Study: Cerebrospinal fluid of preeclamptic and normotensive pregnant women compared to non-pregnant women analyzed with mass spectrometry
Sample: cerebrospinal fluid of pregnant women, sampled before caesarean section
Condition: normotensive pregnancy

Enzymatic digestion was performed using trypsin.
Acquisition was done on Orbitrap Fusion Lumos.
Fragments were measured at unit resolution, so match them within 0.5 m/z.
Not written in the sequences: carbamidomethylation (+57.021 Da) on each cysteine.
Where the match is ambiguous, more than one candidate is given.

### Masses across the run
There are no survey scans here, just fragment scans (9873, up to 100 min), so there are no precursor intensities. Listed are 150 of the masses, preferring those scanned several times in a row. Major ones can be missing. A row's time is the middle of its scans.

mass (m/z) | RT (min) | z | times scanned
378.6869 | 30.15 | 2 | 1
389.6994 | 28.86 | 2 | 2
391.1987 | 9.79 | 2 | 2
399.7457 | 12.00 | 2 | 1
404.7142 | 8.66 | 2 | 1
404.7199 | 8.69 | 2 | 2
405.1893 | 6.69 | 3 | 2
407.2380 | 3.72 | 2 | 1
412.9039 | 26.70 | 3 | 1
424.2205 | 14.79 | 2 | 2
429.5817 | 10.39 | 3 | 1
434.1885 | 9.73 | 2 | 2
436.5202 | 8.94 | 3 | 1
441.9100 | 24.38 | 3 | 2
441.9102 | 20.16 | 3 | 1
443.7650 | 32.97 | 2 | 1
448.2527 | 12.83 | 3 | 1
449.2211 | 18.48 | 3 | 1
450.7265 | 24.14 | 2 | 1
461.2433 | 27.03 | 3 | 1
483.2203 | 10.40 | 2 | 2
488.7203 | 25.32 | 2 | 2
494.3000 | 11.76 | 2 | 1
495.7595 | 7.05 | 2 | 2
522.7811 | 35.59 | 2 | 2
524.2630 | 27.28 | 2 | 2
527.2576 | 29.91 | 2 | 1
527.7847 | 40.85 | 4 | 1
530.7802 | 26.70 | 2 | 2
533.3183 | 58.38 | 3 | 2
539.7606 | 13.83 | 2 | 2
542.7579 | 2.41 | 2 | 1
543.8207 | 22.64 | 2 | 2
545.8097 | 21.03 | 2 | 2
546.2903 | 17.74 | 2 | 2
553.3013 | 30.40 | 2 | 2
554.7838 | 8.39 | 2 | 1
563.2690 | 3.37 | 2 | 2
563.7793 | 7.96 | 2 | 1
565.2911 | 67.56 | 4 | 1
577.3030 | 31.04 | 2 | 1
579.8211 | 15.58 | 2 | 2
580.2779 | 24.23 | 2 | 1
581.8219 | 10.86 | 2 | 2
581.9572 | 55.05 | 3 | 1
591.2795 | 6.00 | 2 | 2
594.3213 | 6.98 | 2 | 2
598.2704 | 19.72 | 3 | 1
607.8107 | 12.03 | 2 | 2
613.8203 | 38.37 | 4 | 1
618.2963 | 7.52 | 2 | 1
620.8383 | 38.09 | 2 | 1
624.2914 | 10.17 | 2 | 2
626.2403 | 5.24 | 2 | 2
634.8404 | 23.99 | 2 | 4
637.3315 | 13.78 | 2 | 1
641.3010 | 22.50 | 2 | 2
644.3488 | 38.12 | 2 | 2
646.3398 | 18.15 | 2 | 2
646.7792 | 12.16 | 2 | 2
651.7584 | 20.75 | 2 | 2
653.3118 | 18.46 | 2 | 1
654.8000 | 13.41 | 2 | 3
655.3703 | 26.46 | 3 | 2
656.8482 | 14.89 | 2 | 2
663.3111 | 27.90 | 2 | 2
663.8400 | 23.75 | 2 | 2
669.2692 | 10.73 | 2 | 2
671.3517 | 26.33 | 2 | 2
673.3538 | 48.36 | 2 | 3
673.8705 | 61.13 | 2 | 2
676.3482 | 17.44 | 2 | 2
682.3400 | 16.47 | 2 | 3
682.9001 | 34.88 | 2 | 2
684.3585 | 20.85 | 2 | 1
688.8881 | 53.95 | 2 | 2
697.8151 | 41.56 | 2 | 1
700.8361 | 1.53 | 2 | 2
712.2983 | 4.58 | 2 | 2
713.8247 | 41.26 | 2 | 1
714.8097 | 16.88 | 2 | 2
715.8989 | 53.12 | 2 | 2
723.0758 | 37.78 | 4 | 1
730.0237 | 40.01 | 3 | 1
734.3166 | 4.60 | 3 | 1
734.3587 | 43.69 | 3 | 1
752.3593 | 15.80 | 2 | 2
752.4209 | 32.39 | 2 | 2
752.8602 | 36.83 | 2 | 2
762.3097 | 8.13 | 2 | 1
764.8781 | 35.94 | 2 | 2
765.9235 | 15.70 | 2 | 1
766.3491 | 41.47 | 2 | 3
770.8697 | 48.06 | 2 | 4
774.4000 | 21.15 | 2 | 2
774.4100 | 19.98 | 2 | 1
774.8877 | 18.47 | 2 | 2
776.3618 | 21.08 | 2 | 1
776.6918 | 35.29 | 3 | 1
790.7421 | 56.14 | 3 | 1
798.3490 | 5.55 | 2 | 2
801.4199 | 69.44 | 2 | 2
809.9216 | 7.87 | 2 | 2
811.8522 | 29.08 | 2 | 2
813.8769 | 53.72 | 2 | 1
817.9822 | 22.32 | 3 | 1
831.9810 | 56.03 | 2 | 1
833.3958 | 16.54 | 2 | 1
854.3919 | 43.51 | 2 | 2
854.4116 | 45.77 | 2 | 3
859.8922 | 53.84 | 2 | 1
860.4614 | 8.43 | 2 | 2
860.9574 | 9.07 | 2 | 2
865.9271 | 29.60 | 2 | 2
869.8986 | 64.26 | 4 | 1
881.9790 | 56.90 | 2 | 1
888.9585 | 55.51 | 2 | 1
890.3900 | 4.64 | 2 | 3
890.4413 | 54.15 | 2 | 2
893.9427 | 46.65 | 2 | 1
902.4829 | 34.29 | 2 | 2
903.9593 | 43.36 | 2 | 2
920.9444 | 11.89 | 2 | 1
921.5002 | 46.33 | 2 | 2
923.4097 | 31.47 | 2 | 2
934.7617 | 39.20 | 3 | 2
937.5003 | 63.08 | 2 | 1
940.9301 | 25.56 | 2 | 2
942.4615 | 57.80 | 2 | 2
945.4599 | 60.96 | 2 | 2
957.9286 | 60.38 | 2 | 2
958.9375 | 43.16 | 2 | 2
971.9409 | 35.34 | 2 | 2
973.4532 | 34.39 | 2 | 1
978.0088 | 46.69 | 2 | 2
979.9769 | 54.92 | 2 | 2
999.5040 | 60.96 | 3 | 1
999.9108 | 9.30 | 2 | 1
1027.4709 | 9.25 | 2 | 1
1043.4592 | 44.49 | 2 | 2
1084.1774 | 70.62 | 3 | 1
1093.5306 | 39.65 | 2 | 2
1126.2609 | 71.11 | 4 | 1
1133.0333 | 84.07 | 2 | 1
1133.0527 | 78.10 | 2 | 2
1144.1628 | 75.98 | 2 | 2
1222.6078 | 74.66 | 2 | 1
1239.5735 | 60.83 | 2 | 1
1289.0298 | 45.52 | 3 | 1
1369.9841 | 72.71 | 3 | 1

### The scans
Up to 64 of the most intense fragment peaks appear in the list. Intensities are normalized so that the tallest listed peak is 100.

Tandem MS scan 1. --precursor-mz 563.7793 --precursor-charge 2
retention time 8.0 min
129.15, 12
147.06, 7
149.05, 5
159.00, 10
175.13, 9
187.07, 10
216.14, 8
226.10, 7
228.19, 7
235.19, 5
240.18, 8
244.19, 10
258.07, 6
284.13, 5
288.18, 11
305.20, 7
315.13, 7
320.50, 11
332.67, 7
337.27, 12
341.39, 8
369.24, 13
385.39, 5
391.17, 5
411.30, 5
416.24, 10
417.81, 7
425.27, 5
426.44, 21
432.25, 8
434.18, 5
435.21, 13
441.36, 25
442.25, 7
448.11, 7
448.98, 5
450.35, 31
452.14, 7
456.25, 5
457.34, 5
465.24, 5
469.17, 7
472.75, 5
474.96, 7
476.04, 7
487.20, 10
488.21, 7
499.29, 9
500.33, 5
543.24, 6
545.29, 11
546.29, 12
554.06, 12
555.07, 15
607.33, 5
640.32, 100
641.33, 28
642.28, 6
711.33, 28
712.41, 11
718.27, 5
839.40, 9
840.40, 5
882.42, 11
Putative peptide: TGEQAPSSPPR
Confidence: 99%
Protein: Receptor-type tyrosine-protein phosphatase F (PTPRF, P10586)
Annotated peaks:
ion	m/z
y6	640.32
y6 M+1	641.33
y7	711.33
parent-H2O^2	555.07
y3	369.24
y7 M+1	712.41
b3	288.18
b5	487.20
b2	159.00
b4	416.24
y1	175.13
y8	839.40
b5-H2O	469.17
y5	543.24
y4	456.25
y8 M+1	840.40

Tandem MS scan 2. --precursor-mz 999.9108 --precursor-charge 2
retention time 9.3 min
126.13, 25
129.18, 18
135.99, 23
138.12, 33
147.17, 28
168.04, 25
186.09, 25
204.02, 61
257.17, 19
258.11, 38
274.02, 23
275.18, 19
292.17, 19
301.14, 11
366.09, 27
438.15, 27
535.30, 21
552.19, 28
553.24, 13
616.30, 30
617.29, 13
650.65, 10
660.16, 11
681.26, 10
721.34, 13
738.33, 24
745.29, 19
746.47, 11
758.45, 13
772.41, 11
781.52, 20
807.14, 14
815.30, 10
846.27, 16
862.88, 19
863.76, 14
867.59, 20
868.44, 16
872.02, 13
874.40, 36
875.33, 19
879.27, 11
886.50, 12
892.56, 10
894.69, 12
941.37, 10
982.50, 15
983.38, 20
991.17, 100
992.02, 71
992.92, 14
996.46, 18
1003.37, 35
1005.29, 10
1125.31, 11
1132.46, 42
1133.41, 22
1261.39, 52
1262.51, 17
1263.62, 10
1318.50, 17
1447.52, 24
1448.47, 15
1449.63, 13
Putative peptide: SQREDEEEEEGENYQK
Confidence: 99%
Protein: Secretogranin-1 (CHGB, P05060)
Annotated peaks:
ion	m/z
parent-H2O^2	991.17
b10	1261.39
b9	1132.46
y2-NH3	258.11
b7	874.40
b8	1003.37
b5	616.30
y1	147.17
y4	552.19
y3	438.15
y6	738.33
b12	1447.52
imm(Y)	135.99
b9 M+1	1133.41
y4-NH3	535.30
b13^2	781.52
y7	867.59
b7 M+1	875.33
b6	745.29
y2-H2O	257.17
y1-H2O	129.18
y8	996.46
b10 M+1	1262.51
b11	1318.50
a7	846.27
b12 M+1	1448.47
y6-NH3	721.34
b5 M+1	617.29
y4 M+1	553.24
y9	1125.31
b6 M+1	746.47
y5	681.26
y14^2	892.56

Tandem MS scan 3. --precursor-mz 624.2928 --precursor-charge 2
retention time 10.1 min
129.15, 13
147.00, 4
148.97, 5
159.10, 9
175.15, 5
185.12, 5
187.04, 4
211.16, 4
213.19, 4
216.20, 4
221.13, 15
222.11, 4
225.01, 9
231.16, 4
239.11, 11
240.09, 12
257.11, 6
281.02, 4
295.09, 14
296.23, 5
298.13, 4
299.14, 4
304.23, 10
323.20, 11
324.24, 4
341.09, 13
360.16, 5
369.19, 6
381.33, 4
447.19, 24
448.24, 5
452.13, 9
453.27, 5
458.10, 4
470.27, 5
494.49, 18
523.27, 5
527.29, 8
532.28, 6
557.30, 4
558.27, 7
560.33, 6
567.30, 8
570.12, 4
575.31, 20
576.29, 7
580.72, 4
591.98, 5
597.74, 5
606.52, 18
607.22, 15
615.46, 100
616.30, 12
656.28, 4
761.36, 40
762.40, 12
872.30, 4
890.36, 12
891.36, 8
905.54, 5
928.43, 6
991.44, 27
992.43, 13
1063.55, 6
Putative peptide: QQTEWQSGQR
Confidence: 99%
Protein: Apolipoprotein E (APOE, P02649)
Annotated peaks:
ion	m/z
parent-H2O^2	615.46
y6	761.36
y8	991.44
y4	447.19
y5	575.31
y8 M+1	992.43
b3-NH3	341.09
y6 M+1	762.40
b2-NH3	240.09
y7	890.36
b2-H2O	239.11
imm(W)	159.10
y7 M+1	891.36
y5-NH3	558.27
y5 M+1	576.29
b2	257.11
y9^2	560.33
b8-NH3	928.43
y3	360.16
y4 M+1	448.24
b4-NH3	470.27
y1	175.15
y5-H2O	557.30
y7-H2O	872.30
y6^2	381.33
b5-NH3	656.28

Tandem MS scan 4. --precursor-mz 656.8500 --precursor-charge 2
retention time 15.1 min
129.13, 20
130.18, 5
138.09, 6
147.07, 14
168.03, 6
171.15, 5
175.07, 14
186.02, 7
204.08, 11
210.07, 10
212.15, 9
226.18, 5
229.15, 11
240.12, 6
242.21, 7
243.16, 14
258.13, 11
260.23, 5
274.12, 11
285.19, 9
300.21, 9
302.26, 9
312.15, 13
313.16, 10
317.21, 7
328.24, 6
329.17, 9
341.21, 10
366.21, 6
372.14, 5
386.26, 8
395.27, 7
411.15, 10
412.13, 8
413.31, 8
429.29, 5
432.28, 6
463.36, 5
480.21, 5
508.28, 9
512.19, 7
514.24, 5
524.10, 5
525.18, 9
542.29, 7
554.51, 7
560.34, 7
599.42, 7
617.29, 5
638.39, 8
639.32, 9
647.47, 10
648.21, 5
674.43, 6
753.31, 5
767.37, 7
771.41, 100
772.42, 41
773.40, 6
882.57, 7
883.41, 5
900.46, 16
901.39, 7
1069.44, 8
Putative peptide: LGNQEPGGQTALK
Confidence: 90%
Protein: Alpha-2-antiplasmin (SERPINF2, P08697)
Annotated peaks:
ion	m/z
y8	771.41
y8 M+1	772.42
y1-H2O	129.13
y9	900.46
y2-NH3	243.16
y1	147.07
b5-NH3	525.18
b6	639.32
b3	285.19
y6-H2O^2	300.21
b4	413.31
y8^2	386.26
y2-H2O	242.21
y6-H2O	599.42
y5	560.34
b4-H2O	395.27
y9 M+1	901.39
y7	674.43
y4	432.28
b2	171.15
a5	514.24
b8	753.31
y2	260.23
y6	617.29

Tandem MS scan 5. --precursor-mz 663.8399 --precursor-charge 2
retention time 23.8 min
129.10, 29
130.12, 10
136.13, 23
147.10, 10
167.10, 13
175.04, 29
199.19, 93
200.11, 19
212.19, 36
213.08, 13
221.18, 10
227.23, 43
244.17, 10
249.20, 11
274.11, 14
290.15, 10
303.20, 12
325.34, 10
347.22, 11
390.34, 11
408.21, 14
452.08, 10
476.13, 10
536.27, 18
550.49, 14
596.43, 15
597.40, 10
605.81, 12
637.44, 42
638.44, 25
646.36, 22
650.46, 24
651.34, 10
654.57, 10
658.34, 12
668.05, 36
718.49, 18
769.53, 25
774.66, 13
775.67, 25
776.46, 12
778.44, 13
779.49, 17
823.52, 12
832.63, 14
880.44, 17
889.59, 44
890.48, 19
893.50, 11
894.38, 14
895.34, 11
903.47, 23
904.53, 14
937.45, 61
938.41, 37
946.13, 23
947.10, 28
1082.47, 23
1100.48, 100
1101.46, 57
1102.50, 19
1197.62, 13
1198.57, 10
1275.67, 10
Putative peptide: IIYGGSVTGATCK
Confidence: 99%
Protein: Triosephosphate isomerase (TPI1, P60174)
Annotated peaks:
ion	m/z
y11	1100.48
a2	199.19
y10	937.45
y11 M+1	1101.46
b2	227.23
y6	637.44
y10 M+1	938.41
y1-H2O	129.10
y11-H2O	1082.47
imm(Y)	136.13
y5	536.27
y9	880.44
y3	408.21
y8	823.52
b3	390.34
y1	147.10
y2-NH3	290.15

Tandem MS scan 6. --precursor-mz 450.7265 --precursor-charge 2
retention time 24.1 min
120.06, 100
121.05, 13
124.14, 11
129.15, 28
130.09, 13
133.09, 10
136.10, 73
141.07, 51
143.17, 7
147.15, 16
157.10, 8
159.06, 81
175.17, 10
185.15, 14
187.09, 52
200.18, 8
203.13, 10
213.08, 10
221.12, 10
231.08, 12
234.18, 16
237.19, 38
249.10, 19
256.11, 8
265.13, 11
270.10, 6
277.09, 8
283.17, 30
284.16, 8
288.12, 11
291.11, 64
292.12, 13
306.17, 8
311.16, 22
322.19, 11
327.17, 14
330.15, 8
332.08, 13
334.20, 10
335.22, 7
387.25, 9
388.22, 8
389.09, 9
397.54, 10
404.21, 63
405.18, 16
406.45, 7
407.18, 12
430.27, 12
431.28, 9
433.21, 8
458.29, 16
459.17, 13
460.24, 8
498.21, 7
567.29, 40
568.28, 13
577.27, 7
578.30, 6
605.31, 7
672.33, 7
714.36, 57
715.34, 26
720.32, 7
Putative peptide: GEFYIGSK
Confidence: 99%
Protein: Ceruloplasmin (CP, P00450)
Annotated peaks:
ion	m/z
imm(F)	120.06
a2	159.06
imm(Y)	136.10
y3	291.11
y4	404.21
y6	714.36
b2	187.09
y5	567.29
y1-H2O	129.15
y6 M+1	715.34
y4 M+1	405.18
y1	147.15
y2	234.18
y5 M+1	568.28
b3	334.20
y4-NH3	387.25
a3	306.17

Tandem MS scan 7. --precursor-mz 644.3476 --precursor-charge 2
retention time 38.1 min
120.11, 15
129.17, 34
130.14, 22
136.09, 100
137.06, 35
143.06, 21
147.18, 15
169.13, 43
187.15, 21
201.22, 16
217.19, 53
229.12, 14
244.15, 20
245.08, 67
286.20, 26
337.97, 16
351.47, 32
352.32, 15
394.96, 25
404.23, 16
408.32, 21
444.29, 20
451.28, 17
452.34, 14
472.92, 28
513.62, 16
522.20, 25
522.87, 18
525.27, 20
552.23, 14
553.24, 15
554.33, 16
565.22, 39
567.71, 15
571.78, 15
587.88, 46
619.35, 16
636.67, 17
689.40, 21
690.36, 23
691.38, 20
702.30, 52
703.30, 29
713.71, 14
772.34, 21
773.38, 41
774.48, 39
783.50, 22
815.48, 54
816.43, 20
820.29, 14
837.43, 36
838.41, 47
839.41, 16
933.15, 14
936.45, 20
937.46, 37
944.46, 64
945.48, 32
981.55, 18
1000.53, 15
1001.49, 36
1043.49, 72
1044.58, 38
Putative peptide: LMVELHNLYR
Confidence: 99%
Protein: Peptidase inhibitor 16 (PI16, Q6UXB8)
Annotated peaks:
ion	m/z
imm(Y)	136.09
y8	1043.49
b2	245.08
y7	944.46
y6	815.48
a2	217.19
y5	702.30
y9^2	587.88
y4	565.22
y8 M+1	1044.58
b7	837.43
y7 M+1	945.48
y5 M+1	703.30
y7^2	472.92
y8^2	522.20
y6^2	408.32
y6 M+1	816.43
y3	451.28
b7-NH3	820.29

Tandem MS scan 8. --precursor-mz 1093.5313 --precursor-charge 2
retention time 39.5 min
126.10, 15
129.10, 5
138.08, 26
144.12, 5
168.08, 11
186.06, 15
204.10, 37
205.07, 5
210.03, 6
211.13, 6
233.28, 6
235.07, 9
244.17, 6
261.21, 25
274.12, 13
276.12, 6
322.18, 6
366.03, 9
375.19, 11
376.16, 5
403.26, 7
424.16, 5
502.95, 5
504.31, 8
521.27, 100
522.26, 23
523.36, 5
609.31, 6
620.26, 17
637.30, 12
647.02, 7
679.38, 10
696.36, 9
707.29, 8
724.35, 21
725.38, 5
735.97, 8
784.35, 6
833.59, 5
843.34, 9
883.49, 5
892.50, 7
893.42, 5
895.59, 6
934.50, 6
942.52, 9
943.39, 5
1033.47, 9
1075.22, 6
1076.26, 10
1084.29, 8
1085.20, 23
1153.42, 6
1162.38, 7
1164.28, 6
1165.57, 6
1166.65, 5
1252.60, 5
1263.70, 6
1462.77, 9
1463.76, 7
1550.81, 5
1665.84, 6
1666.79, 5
Putative peptide: SSNNPHSPIVEEFQVPYNK
Confidence: 99%
Protein: Complement C1s subcomponent (C1S, P09871)
Annotated peaks:
ion	m/z
y4	521.27
y3-H2O^2 or y3-NH3^2	204.10
y2	261.21
y4 M+1	522.26
b7	724.35
b6-NH3 or y5	620.26
b6	637.30
a4	375.19
y12	1462.77
a7	696.36
b10	1033.47
b7-NH3	707.29
y4-NH3	504.31
b4	403.26
y15^2	892.50
y12 M+1	1463.76
b15	1665.84
y9	1153.42
a12	1263.70
y7	895.59
a6	609.31
b9	934.50
y2-NH3	244.17
b7 M+1	725.38
b15 M+1	1666.79
y10	1252.60
y1-H2O	129.10
y15-H2O^2	883.49
y3	424.16

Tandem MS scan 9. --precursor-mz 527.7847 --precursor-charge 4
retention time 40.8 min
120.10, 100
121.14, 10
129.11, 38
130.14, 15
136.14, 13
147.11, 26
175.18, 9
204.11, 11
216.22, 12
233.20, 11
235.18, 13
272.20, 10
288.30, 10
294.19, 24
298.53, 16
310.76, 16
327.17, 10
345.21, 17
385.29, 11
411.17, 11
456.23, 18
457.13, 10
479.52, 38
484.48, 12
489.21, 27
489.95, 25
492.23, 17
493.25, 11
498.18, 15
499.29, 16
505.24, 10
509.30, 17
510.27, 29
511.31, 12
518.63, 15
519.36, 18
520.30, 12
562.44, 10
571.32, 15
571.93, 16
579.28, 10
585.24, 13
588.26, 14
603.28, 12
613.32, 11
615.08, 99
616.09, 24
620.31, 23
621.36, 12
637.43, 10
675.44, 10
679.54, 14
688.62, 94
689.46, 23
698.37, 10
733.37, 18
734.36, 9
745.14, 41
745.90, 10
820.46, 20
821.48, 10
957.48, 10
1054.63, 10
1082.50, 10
Putative peptide: SKEFQLFSSPHGKDLLFK
Confidence: 99%
Protein: Serotransferrin (TF, P02787)
Annotated peaks:
ion	m/z
imm(F)	120.10
y11^2	615.08
y12^2	688.62
y13^2	745.14
y1-H2O	129.11
y8^2	479.52
y1	147.11
y2	294.19
b5	620.31
y7	820.46
b6	733.37
b3	345.21
b4	492.23
b5^2	310.76
y10^2	571.32
b5-NH3	603.28
y4	520.30
b2	216.22
b5 M+1	621.36
b8^2	484.48
y3^2	204.11
y9	1054.63
y8	957.48
y7 M+1	821.48
b3-H2O	327.17
b6 M+1	734.36

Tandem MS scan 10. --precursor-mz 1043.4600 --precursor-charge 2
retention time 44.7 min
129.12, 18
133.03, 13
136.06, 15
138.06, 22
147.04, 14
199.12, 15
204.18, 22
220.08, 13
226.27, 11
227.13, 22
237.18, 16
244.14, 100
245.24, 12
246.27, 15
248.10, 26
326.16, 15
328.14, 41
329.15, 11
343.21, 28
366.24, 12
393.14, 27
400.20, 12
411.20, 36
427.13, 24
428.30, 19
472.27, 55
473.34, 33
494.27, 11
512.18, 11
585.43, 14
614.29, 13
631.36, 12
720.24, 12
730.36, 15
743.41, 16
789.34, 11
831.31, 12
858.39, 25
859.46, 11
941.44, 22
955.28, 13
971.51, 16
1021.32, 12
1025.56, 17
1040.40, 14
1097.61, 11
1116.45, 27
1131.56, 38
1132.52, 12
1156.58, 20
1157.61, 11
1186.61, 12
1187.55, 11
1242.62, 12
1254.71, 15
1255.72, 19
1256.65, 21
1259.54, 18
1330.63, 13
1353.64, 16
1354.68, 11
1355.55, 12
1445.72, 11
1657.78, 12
Putative peptide: CSYTEDAQCIDGTIEVPK
Confidence: 99%
Protein: Beta-2-glycoprotein 1 (APOH, P02749)
Annotated peaks:
ion	m/z
y2	244.14
y4	472.27
y10	1131.56
b3	411.20
y3	343.21
b3-H2O	393.14
b2	248.10
y8	858.39
y2-NH3	227.13
y11	1259.54
y1-H2O	129.12
y9	971.51
y7	743.41
y3-NH3	326.16
imm(Y)	136.06
y5	585.43
y1	147.04
a2	220.08
b8	955.28
a1	133.03
y12	1330.63
y10 M+1	1132.52
y15-H2O	1657.78
y11-NH3	1242.62
y8 M+1	859.46
b4-H2O	494.27
b4	512.18
y13	1445.72

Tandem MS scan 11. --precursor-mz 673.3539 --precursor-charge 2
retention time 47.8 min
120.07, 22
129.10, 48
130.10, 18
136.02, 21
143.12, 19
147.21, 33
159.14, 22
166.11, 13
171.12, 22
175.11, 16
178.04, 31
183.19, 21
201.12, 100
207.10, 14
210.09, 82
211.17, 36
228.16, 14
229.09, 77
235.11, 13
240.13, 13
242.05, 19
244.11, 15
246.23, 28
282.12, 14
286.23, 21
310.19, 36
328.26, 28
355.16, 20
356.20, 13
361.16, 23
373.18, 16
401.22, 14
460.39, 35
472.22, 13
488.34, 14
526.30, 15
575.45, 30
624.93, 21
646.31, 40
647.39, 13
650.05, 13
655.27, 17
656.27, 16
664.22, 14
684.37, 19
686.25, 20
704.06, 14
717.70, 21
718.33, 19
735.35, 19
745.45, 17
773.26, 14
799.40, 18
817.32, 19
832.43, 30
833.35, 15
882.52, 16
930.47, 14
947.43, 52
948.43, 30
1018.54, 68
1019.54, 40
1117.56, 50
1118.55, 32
Putative peptide: EVVADSVWVDVK
Confidence: 99%
Protein: Complement C3 (C3, P01024)
Annotated peaks:
ion	m/z
a2	201.12
b2	229.09
y9	1018.54
y8	947.43
y10	1117.56
y1-H2O	129.10
y9 M+1	1019.54
y5	646.31
b3-H2O	310.19
y4	460.39
y1	147.21
y10 M+1	1118.55
y7	832.43
y8 M+1	948.43
y2	246.23
b3	328.26
y3	361.16
imm(W)	159.14
y6	745.45
y6^2	373.18
y7 M+1	833.35
y8-NH3	930.47
y2-H2O	228.16
parent-H2O^2	664.22
y5 M+1	647.39

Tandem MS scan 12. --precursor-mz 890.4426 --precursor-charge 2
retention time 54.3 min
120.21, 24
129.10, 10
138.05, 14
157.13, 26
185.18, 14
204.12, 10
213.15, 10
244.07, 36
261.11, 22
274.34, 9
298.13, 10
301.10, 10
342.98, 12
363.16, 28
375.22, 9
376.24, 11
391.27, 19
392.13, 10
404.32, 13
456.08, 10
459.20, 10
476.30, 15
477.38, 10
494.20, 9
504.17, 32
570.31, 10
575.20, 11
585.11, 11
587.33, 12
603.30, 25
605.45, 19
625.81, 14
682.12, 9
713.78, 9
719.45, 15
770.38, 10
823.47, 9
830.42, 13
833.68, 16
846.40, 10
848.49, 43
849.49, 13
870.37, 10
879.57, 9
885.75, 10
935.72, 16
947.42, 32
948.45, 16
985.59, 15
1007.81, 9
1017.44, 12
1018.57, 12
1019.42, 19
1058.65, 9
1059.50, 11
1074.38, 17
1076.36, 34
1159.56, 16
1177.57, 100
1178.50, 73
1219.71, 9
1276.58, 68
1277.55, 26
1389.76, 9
Putative peptide: GADFLVTEVENGGSLGSK
Confidence: 99%
Protein: Pyruvate kinase PKM (PKM, P14618)
Annotated peaks:
ion	m/z
y12	1177.57
y12 M+1	1178.50
y13	1276.58
y9	848.49
b3	244.07
y11	1076.36
y10	947.42
b5	504.17
a4	363.16
y13 M+1	1277.55
b6	603.30
imm(F)	120.21
b4	391.27
y7	605.45
y12-H2O	1159.56
y10 M+1	948.45
y8	719.45
a5	476.30
y9-H2O	830.42
y9 M+1	849.49
y4	404.32
y7-H2O	587.33
a6	575.20
y11-NH3	1059.50
b2	129.10
y14	1389.76

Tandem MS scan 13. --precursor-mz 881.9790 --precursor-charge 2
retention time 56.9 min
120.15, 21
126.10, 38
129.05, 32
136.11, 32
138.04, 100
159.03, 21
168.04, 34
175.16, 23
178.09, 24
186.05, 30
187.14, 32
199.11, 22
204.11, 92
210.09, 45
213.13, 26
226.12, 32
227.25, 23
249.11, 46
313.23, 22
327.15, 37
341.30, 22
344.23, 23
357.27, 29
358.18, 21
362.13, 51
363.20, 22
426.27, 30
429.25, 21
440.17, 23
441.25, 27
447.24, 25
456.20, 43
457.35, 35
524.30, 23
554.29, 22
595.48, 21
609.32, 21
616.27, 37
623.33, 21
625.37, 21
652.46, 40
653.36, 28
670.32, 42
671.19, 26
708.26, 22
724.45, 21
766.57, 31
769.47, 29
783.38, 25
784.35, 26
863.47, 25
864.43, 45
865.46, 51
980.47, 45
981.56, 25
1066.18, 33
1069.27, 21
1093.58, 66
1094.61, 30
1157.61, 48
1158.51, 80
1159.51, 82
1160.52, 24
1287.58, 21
Putative peptide: TLELNVLVPPAPPSCR
Confidence: 99%
Protein: Endothelial cell-selective adhesion molecule (ESAM, Q96AP7)
Annotated peaks:
ion	m/z
y10	1093.58
b8-NH3	865.46
y8-NH3 or b8-H2O	864.43
y9	980.47
b6	670.32
y5	616.27
a2	187.14
y10 M+1	1094.61
y8^2	441.25
y7	784.35
b7	783.38
y8-H2O	863.47
y9 M+1	981.56
b3	344.23
y1	175.16
b5-NH3	554.29
a4	429.25

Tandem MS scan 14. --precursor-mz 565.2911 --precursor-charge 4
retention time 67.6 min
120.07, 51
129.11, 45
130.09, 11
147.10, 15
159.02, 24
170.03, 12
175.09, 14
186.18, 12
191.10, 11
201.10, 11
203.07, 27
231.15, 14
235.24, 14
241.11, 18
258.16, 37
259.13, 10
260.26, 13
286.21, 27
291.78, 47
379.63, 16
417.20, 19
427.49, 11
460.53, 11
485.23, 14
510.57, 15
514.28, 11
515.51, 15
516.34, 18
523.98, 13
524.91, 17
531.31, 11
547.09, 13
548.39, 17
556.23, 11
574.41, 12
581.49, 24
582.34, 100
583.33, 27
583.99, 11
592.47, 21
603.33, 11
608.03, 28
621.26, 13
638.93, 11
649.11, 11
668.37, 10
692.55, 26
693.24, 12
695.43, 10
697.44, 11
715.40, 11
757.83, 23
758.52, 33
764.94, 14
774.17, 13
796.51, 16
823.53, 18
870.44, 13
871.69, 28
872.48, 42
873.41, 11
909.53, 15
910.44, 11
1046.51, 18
Putative peptide: WVMVPMMSLHHLTIPYFR
Confidence: 99%
Protein: Alpha-1-antichymotrypsin (SERPINA3, P01011)
Annotated peaks:
ion	m/z
y4	582.34
imm(F)	120.07
y4^2	291.78
a2	258.16
b2	286.21
y4 M+1	583.33
y11^2	692.55
y9^2	592.47
b3	417.20
b4	516.34
y13^2	823.53
y8	1046.51
y6	796.51
y7	909.53
y3	485.23
y1	175.09
y8^2	523.98
y10^2	649.11
y7 M+1	910.44
y5	695.43

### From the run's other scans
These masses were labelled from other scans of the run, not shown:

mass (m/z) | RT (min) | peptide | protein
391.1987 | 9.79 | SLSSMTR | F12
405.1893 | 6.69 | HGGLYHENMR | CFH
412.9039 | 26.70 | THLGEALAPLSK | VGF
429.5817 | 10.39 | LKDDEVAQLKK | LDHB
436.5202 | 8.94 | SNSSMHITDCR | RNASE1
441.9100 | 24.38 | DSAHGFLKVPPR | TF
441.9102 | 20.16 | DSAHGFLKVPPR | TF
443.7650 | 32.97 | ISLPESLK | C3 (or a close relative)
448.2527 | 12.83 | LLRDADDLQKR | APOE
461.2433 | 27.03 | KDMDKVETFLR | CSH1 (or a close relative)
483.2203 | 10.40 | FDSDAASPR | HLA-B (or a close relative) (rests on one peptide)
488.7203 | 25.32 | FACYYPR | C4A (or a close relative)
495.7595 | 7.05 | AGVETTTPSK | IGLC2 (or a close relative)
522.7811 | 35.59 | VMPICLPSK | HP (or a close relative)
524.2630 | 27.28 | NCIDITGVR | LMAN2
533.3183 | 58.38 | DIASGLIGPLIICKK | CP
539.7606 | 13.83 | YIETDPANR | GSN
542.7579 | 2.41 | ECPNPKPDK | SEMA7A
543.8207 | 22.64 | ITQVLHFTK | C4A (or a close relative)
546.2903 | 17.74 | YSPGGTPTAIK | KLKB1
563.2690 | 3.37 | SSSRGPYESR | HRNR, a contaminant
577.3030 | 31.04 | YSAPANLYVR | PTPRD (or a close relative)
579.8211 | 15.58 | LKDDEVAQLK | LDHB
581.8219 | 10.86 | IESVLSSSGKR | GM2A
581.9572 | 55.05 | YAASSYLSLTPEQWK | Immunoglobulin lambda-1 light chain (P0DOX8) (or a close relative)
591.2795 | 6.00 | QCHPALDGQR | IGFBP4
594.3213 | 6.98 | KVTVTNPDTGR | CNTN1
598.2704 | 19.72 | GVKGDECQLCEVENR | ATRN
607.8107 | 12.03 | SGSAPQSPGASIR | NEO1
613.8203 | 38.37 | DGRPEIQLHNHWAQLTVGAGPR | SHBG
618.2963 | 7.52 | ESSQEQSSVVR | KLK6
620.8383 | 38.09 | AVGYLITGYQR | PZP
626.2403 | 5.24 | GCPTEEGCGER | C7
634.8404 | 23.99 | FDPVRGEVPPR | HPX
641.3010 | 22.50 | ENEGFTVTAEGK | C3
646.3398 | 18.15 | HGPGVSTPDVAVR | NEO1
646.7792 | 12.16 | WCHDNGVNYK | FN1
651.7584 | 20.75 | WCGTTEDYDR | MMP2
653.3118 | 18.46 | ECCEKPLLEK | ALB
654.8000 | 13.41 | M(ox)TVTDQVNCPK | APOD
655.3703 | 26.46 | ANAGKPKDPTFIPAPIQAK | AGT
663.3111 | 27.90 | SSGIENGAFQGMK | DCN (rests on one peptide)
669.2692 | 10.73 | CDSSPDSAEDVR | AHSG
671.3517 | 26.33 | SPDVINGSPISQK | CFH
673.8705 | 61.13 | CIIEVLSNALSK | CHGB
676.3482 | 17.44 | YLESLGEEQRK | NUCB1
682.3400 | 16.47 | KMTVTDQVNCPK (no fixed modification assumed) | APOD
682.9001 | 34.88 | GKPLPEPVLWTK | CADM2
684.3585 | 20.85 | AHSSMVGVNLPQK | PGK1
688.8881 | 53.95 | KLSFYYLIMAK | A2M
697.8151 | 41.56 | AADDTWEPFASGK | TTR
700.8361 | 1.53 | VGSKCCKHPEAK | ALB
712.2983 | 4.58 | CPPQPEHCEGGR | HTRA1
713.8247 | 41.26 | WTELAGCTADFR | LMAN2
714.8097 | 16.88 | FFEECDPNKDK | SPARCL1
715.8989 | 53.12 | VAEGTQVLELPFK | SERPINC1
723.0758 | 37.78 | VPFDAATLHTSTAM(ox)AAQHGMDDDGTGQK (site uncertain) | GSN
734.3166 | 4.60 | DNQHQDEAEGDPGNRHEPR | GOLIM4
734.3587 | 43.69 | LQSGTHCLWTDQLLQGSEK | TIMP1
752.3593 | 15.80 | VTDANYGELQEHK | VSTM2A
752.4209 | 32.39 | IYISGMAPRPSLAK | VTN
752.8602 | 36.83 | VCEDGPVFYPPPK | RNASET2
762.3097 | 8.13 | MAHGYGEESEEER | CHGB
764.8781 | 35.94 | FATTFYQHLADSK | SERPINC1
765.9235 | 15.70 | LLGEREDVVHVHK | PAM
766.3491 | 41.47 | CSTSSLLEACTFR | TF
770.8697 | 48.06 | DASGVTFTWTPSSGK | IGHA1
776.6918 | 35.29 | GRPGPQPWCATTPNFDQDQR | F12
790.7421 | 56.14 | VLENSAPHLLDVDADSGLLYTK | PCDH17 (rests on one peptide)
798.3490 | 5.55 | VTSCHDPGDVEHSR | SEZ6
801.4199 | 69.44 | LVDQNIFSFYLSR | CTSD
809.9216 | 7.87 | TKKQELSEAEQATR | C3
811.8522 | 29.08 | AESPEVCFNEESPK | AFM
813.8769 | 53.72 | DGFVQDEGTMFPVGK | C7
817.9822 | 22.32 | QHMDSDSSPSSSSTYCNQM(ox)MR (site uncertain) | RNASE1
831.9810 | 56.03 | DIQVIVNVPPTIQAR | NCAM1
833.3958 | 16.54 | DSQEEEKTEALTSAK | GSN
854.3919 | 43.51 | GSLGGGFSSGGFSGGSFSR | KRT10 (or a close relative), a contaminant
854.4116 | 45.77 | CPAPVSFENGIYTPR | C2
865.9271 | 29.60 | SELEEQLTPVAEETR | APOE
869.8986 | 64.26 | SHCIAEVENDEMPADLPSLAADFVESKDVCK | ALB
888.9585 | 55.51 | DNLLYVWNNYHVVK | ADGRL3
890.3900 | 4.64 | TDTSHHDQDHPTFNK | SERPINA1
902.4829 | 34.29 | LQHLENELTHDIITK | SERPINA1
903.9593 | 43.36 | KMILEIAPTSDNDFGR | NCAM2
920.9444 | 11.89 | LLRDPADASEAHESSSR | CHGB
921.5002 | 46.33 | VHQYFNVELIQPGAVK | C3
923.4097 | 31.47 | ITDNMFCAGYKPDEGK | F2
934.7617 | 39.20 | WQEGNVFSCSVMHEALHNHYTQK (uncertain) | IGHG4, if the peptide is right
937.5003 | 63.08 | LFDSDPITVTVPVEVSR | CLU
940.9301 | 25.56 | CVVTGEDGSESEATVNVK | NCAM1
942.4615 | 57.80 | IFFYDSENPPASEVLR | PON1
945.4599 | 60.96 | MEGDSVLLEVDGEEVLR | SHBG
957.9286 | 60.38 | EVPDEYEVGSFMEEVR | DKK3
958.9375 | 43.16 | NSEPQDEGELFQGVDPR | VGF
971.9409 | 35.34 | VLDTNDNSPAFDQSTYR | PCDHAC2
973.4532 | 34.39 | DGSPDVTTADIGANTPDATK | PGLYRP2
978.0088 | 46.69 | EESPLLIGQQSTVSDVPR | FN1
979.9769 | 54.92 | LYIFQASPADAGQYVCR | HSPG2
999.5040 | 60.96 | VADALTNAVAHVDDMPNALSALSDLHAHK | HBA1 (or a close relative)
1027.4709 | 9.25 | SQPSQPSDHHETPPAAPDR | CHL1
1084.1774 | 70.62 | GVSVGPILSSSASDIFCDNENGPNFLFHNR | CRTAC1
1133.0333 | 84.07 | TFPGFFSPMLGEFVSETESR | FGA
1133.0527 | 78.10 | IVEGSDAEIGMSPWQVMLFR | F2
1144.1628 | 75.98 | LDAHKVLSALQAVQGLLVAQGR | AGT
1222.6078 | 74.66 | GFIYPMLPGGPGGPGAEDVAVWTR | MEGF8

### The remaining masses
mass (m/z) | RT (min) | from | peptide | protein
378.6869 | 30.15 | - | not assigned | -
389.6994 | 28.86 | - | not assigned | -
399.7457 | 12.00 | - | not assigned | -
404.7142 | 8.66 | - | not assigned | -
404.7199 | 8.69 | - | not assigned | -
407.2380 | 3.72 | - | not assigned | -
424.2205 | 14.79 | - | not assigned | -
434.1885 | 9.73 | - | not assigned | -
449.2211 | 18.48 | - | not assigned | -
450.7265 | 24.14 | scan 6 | GEFYIGSK | CP
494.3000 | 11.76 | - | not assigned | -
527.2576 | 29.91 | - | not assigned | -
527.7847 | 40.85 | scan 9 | SKEFQLFSSPHGKDLLFK | TF
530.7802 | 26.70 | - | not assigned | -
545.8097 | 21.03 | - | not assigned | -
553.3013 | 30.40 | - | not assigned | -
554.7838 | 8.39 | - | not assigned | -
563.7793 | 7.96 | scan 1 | TGEQAPSSPPR | PTPRF
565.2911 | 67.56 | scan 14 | WVMVPMMSLHHLTIPYFR | SERPINA3
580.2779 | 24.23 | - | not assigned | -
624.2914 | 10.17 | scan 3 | QQTEWQSGQR | APOE
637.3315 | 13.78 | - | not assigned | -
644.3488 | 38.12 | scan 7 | LMVELHNLYR | PI16
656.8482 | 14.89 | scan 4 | LGNQEPGGQTALK | SERPINF2
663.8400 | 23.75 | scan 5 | IIYGGSVTGATCK | TPI1
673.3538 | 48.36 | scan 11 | EVVADSVWVDVK | C3
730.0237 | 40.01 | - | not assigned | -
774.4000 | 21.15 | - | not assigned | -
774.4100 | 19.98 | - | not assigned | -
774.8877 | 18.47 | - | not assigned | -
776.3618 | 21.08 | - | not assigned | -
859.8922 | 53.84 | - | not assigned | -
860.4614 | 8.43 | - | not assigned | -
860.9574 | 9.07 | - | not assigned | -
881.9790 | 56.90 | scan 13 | TLELNVLVPPAPPSCR | ESAM
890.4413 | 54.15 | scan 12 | GADFLVTEVENGGSLGSK | PKM
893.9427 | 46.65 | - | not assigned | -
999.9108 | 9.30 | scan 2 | SQREDEEEEEGENYQK | CHGB
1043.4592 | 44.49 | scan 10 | CSYTEDAQCIDGTIEVPK | APOH
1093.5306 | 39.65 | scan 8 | SSNNPHSPIVEEFQVPYNK | C1S
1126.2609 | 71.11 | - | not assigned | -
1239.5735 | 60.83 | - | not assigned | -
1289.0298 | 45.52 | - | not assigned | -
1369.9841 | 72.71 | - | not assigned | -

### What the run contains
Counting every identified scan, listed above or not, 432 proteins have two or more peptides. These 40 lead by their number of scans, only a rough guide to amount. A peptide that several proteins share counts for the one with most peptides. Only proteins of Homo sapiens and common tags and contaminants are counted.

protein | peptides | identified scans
Albumin (ALB, P02768) | 89 | 1309
Serotransferrin (TF, P02787) | 74 | 318
Complement C3 (C3, P01024) | 118 | 237
Prostaglandin-H2 D-isomerase (PTGDS, P41222) | 10 | 158
Cystatin-C (CST3, P01034) | 12 | 150
Alpha-1-antitrypsin (SERPINA1, P01009) | 39 | 143
Complement C4-A (C4A, P0C0L4) | 80 | 128
Alpha-2-macroglobulin (A2M, P01023) | 69 | 116
Ceruloplasmin (CP, P00450) | 58 | 111
Immunoglobulin gamma-1 heavy chain (P0DOX5) (or a close relative) | 22 | 110
Secretogranin-1 (CHGB, P05060) | 52 | 101
Fibronectin (FN1, P02751) | 56 | 78
Vitamin D-binding protein (GC, P02774) | 36 | 75
Immunoglobulin kappa light chain (P0DOX7) (or a close relative) | 11 | 75
Hemopexin (HPX, P02790) | 26 | 73
SPARC-like protein 1 (SPARCL1, Q14515) | 35 | 66
Contactin-1 (CNTN1, Q12860) | 49 | 65
Gelsolin (GSN, P06396) | 37 | 64
Complement factor H (CFH, P08603) | 45 | 63
Apolipoprotein E (APOE, P02649) | 31 | 63
Autotaxin (ENPP2, Q13822) | 36 | 55
Neural cell adhesion molecule L1-like protein (CHL1, O00533) | 33 | 54
Plasminogen (PLG, P00747) | 39 | 53
Neuronal cell adhesion molecule (NRCAM, Q92823) | 36 | 51
Antithrombin-III (SERPINC1, P01008) | 29 | 44
Alpha-2-HS-glycoprotein (AHSG, P02765) | 11 | 43
Calsyntenin-1 (CLSTN1, O94985) | 34 | 41
Neurosecretory protein VGF (VGF, O15240) | 27 | 41
Haptoglobin (HP, P00738) | 24 | 41
Chromogranin-A (CHGA, P10645) | 21 | 41
Neural cell adhesion molecule 1 (NCAM1, P13591) | 25 | 40
Complement factor B (CFB, P00751) | 27 | 39
Prothrombin (F2, P00734) | 26 | 39
Dickkopf-related protein 3 (DKK3, Q9UBP4) | 15 | 39
Complement component C7 (C7, P10643) | 27 | 38
Alpha-1-antichymotrypsin (SERPINA3, P01011) | 22 | 38
Angiotensinogen (AGT, P01019) | 18 | 38
Apolipoprotein A-I (APOA1, P02647) | 23 | 37
Immunoglobulin heavy constant gamma 2 (IGHG2, P01859) | 12 | 37
Amyloid beta precursor like protein 1 (APLP1, P51693) | 19 | 36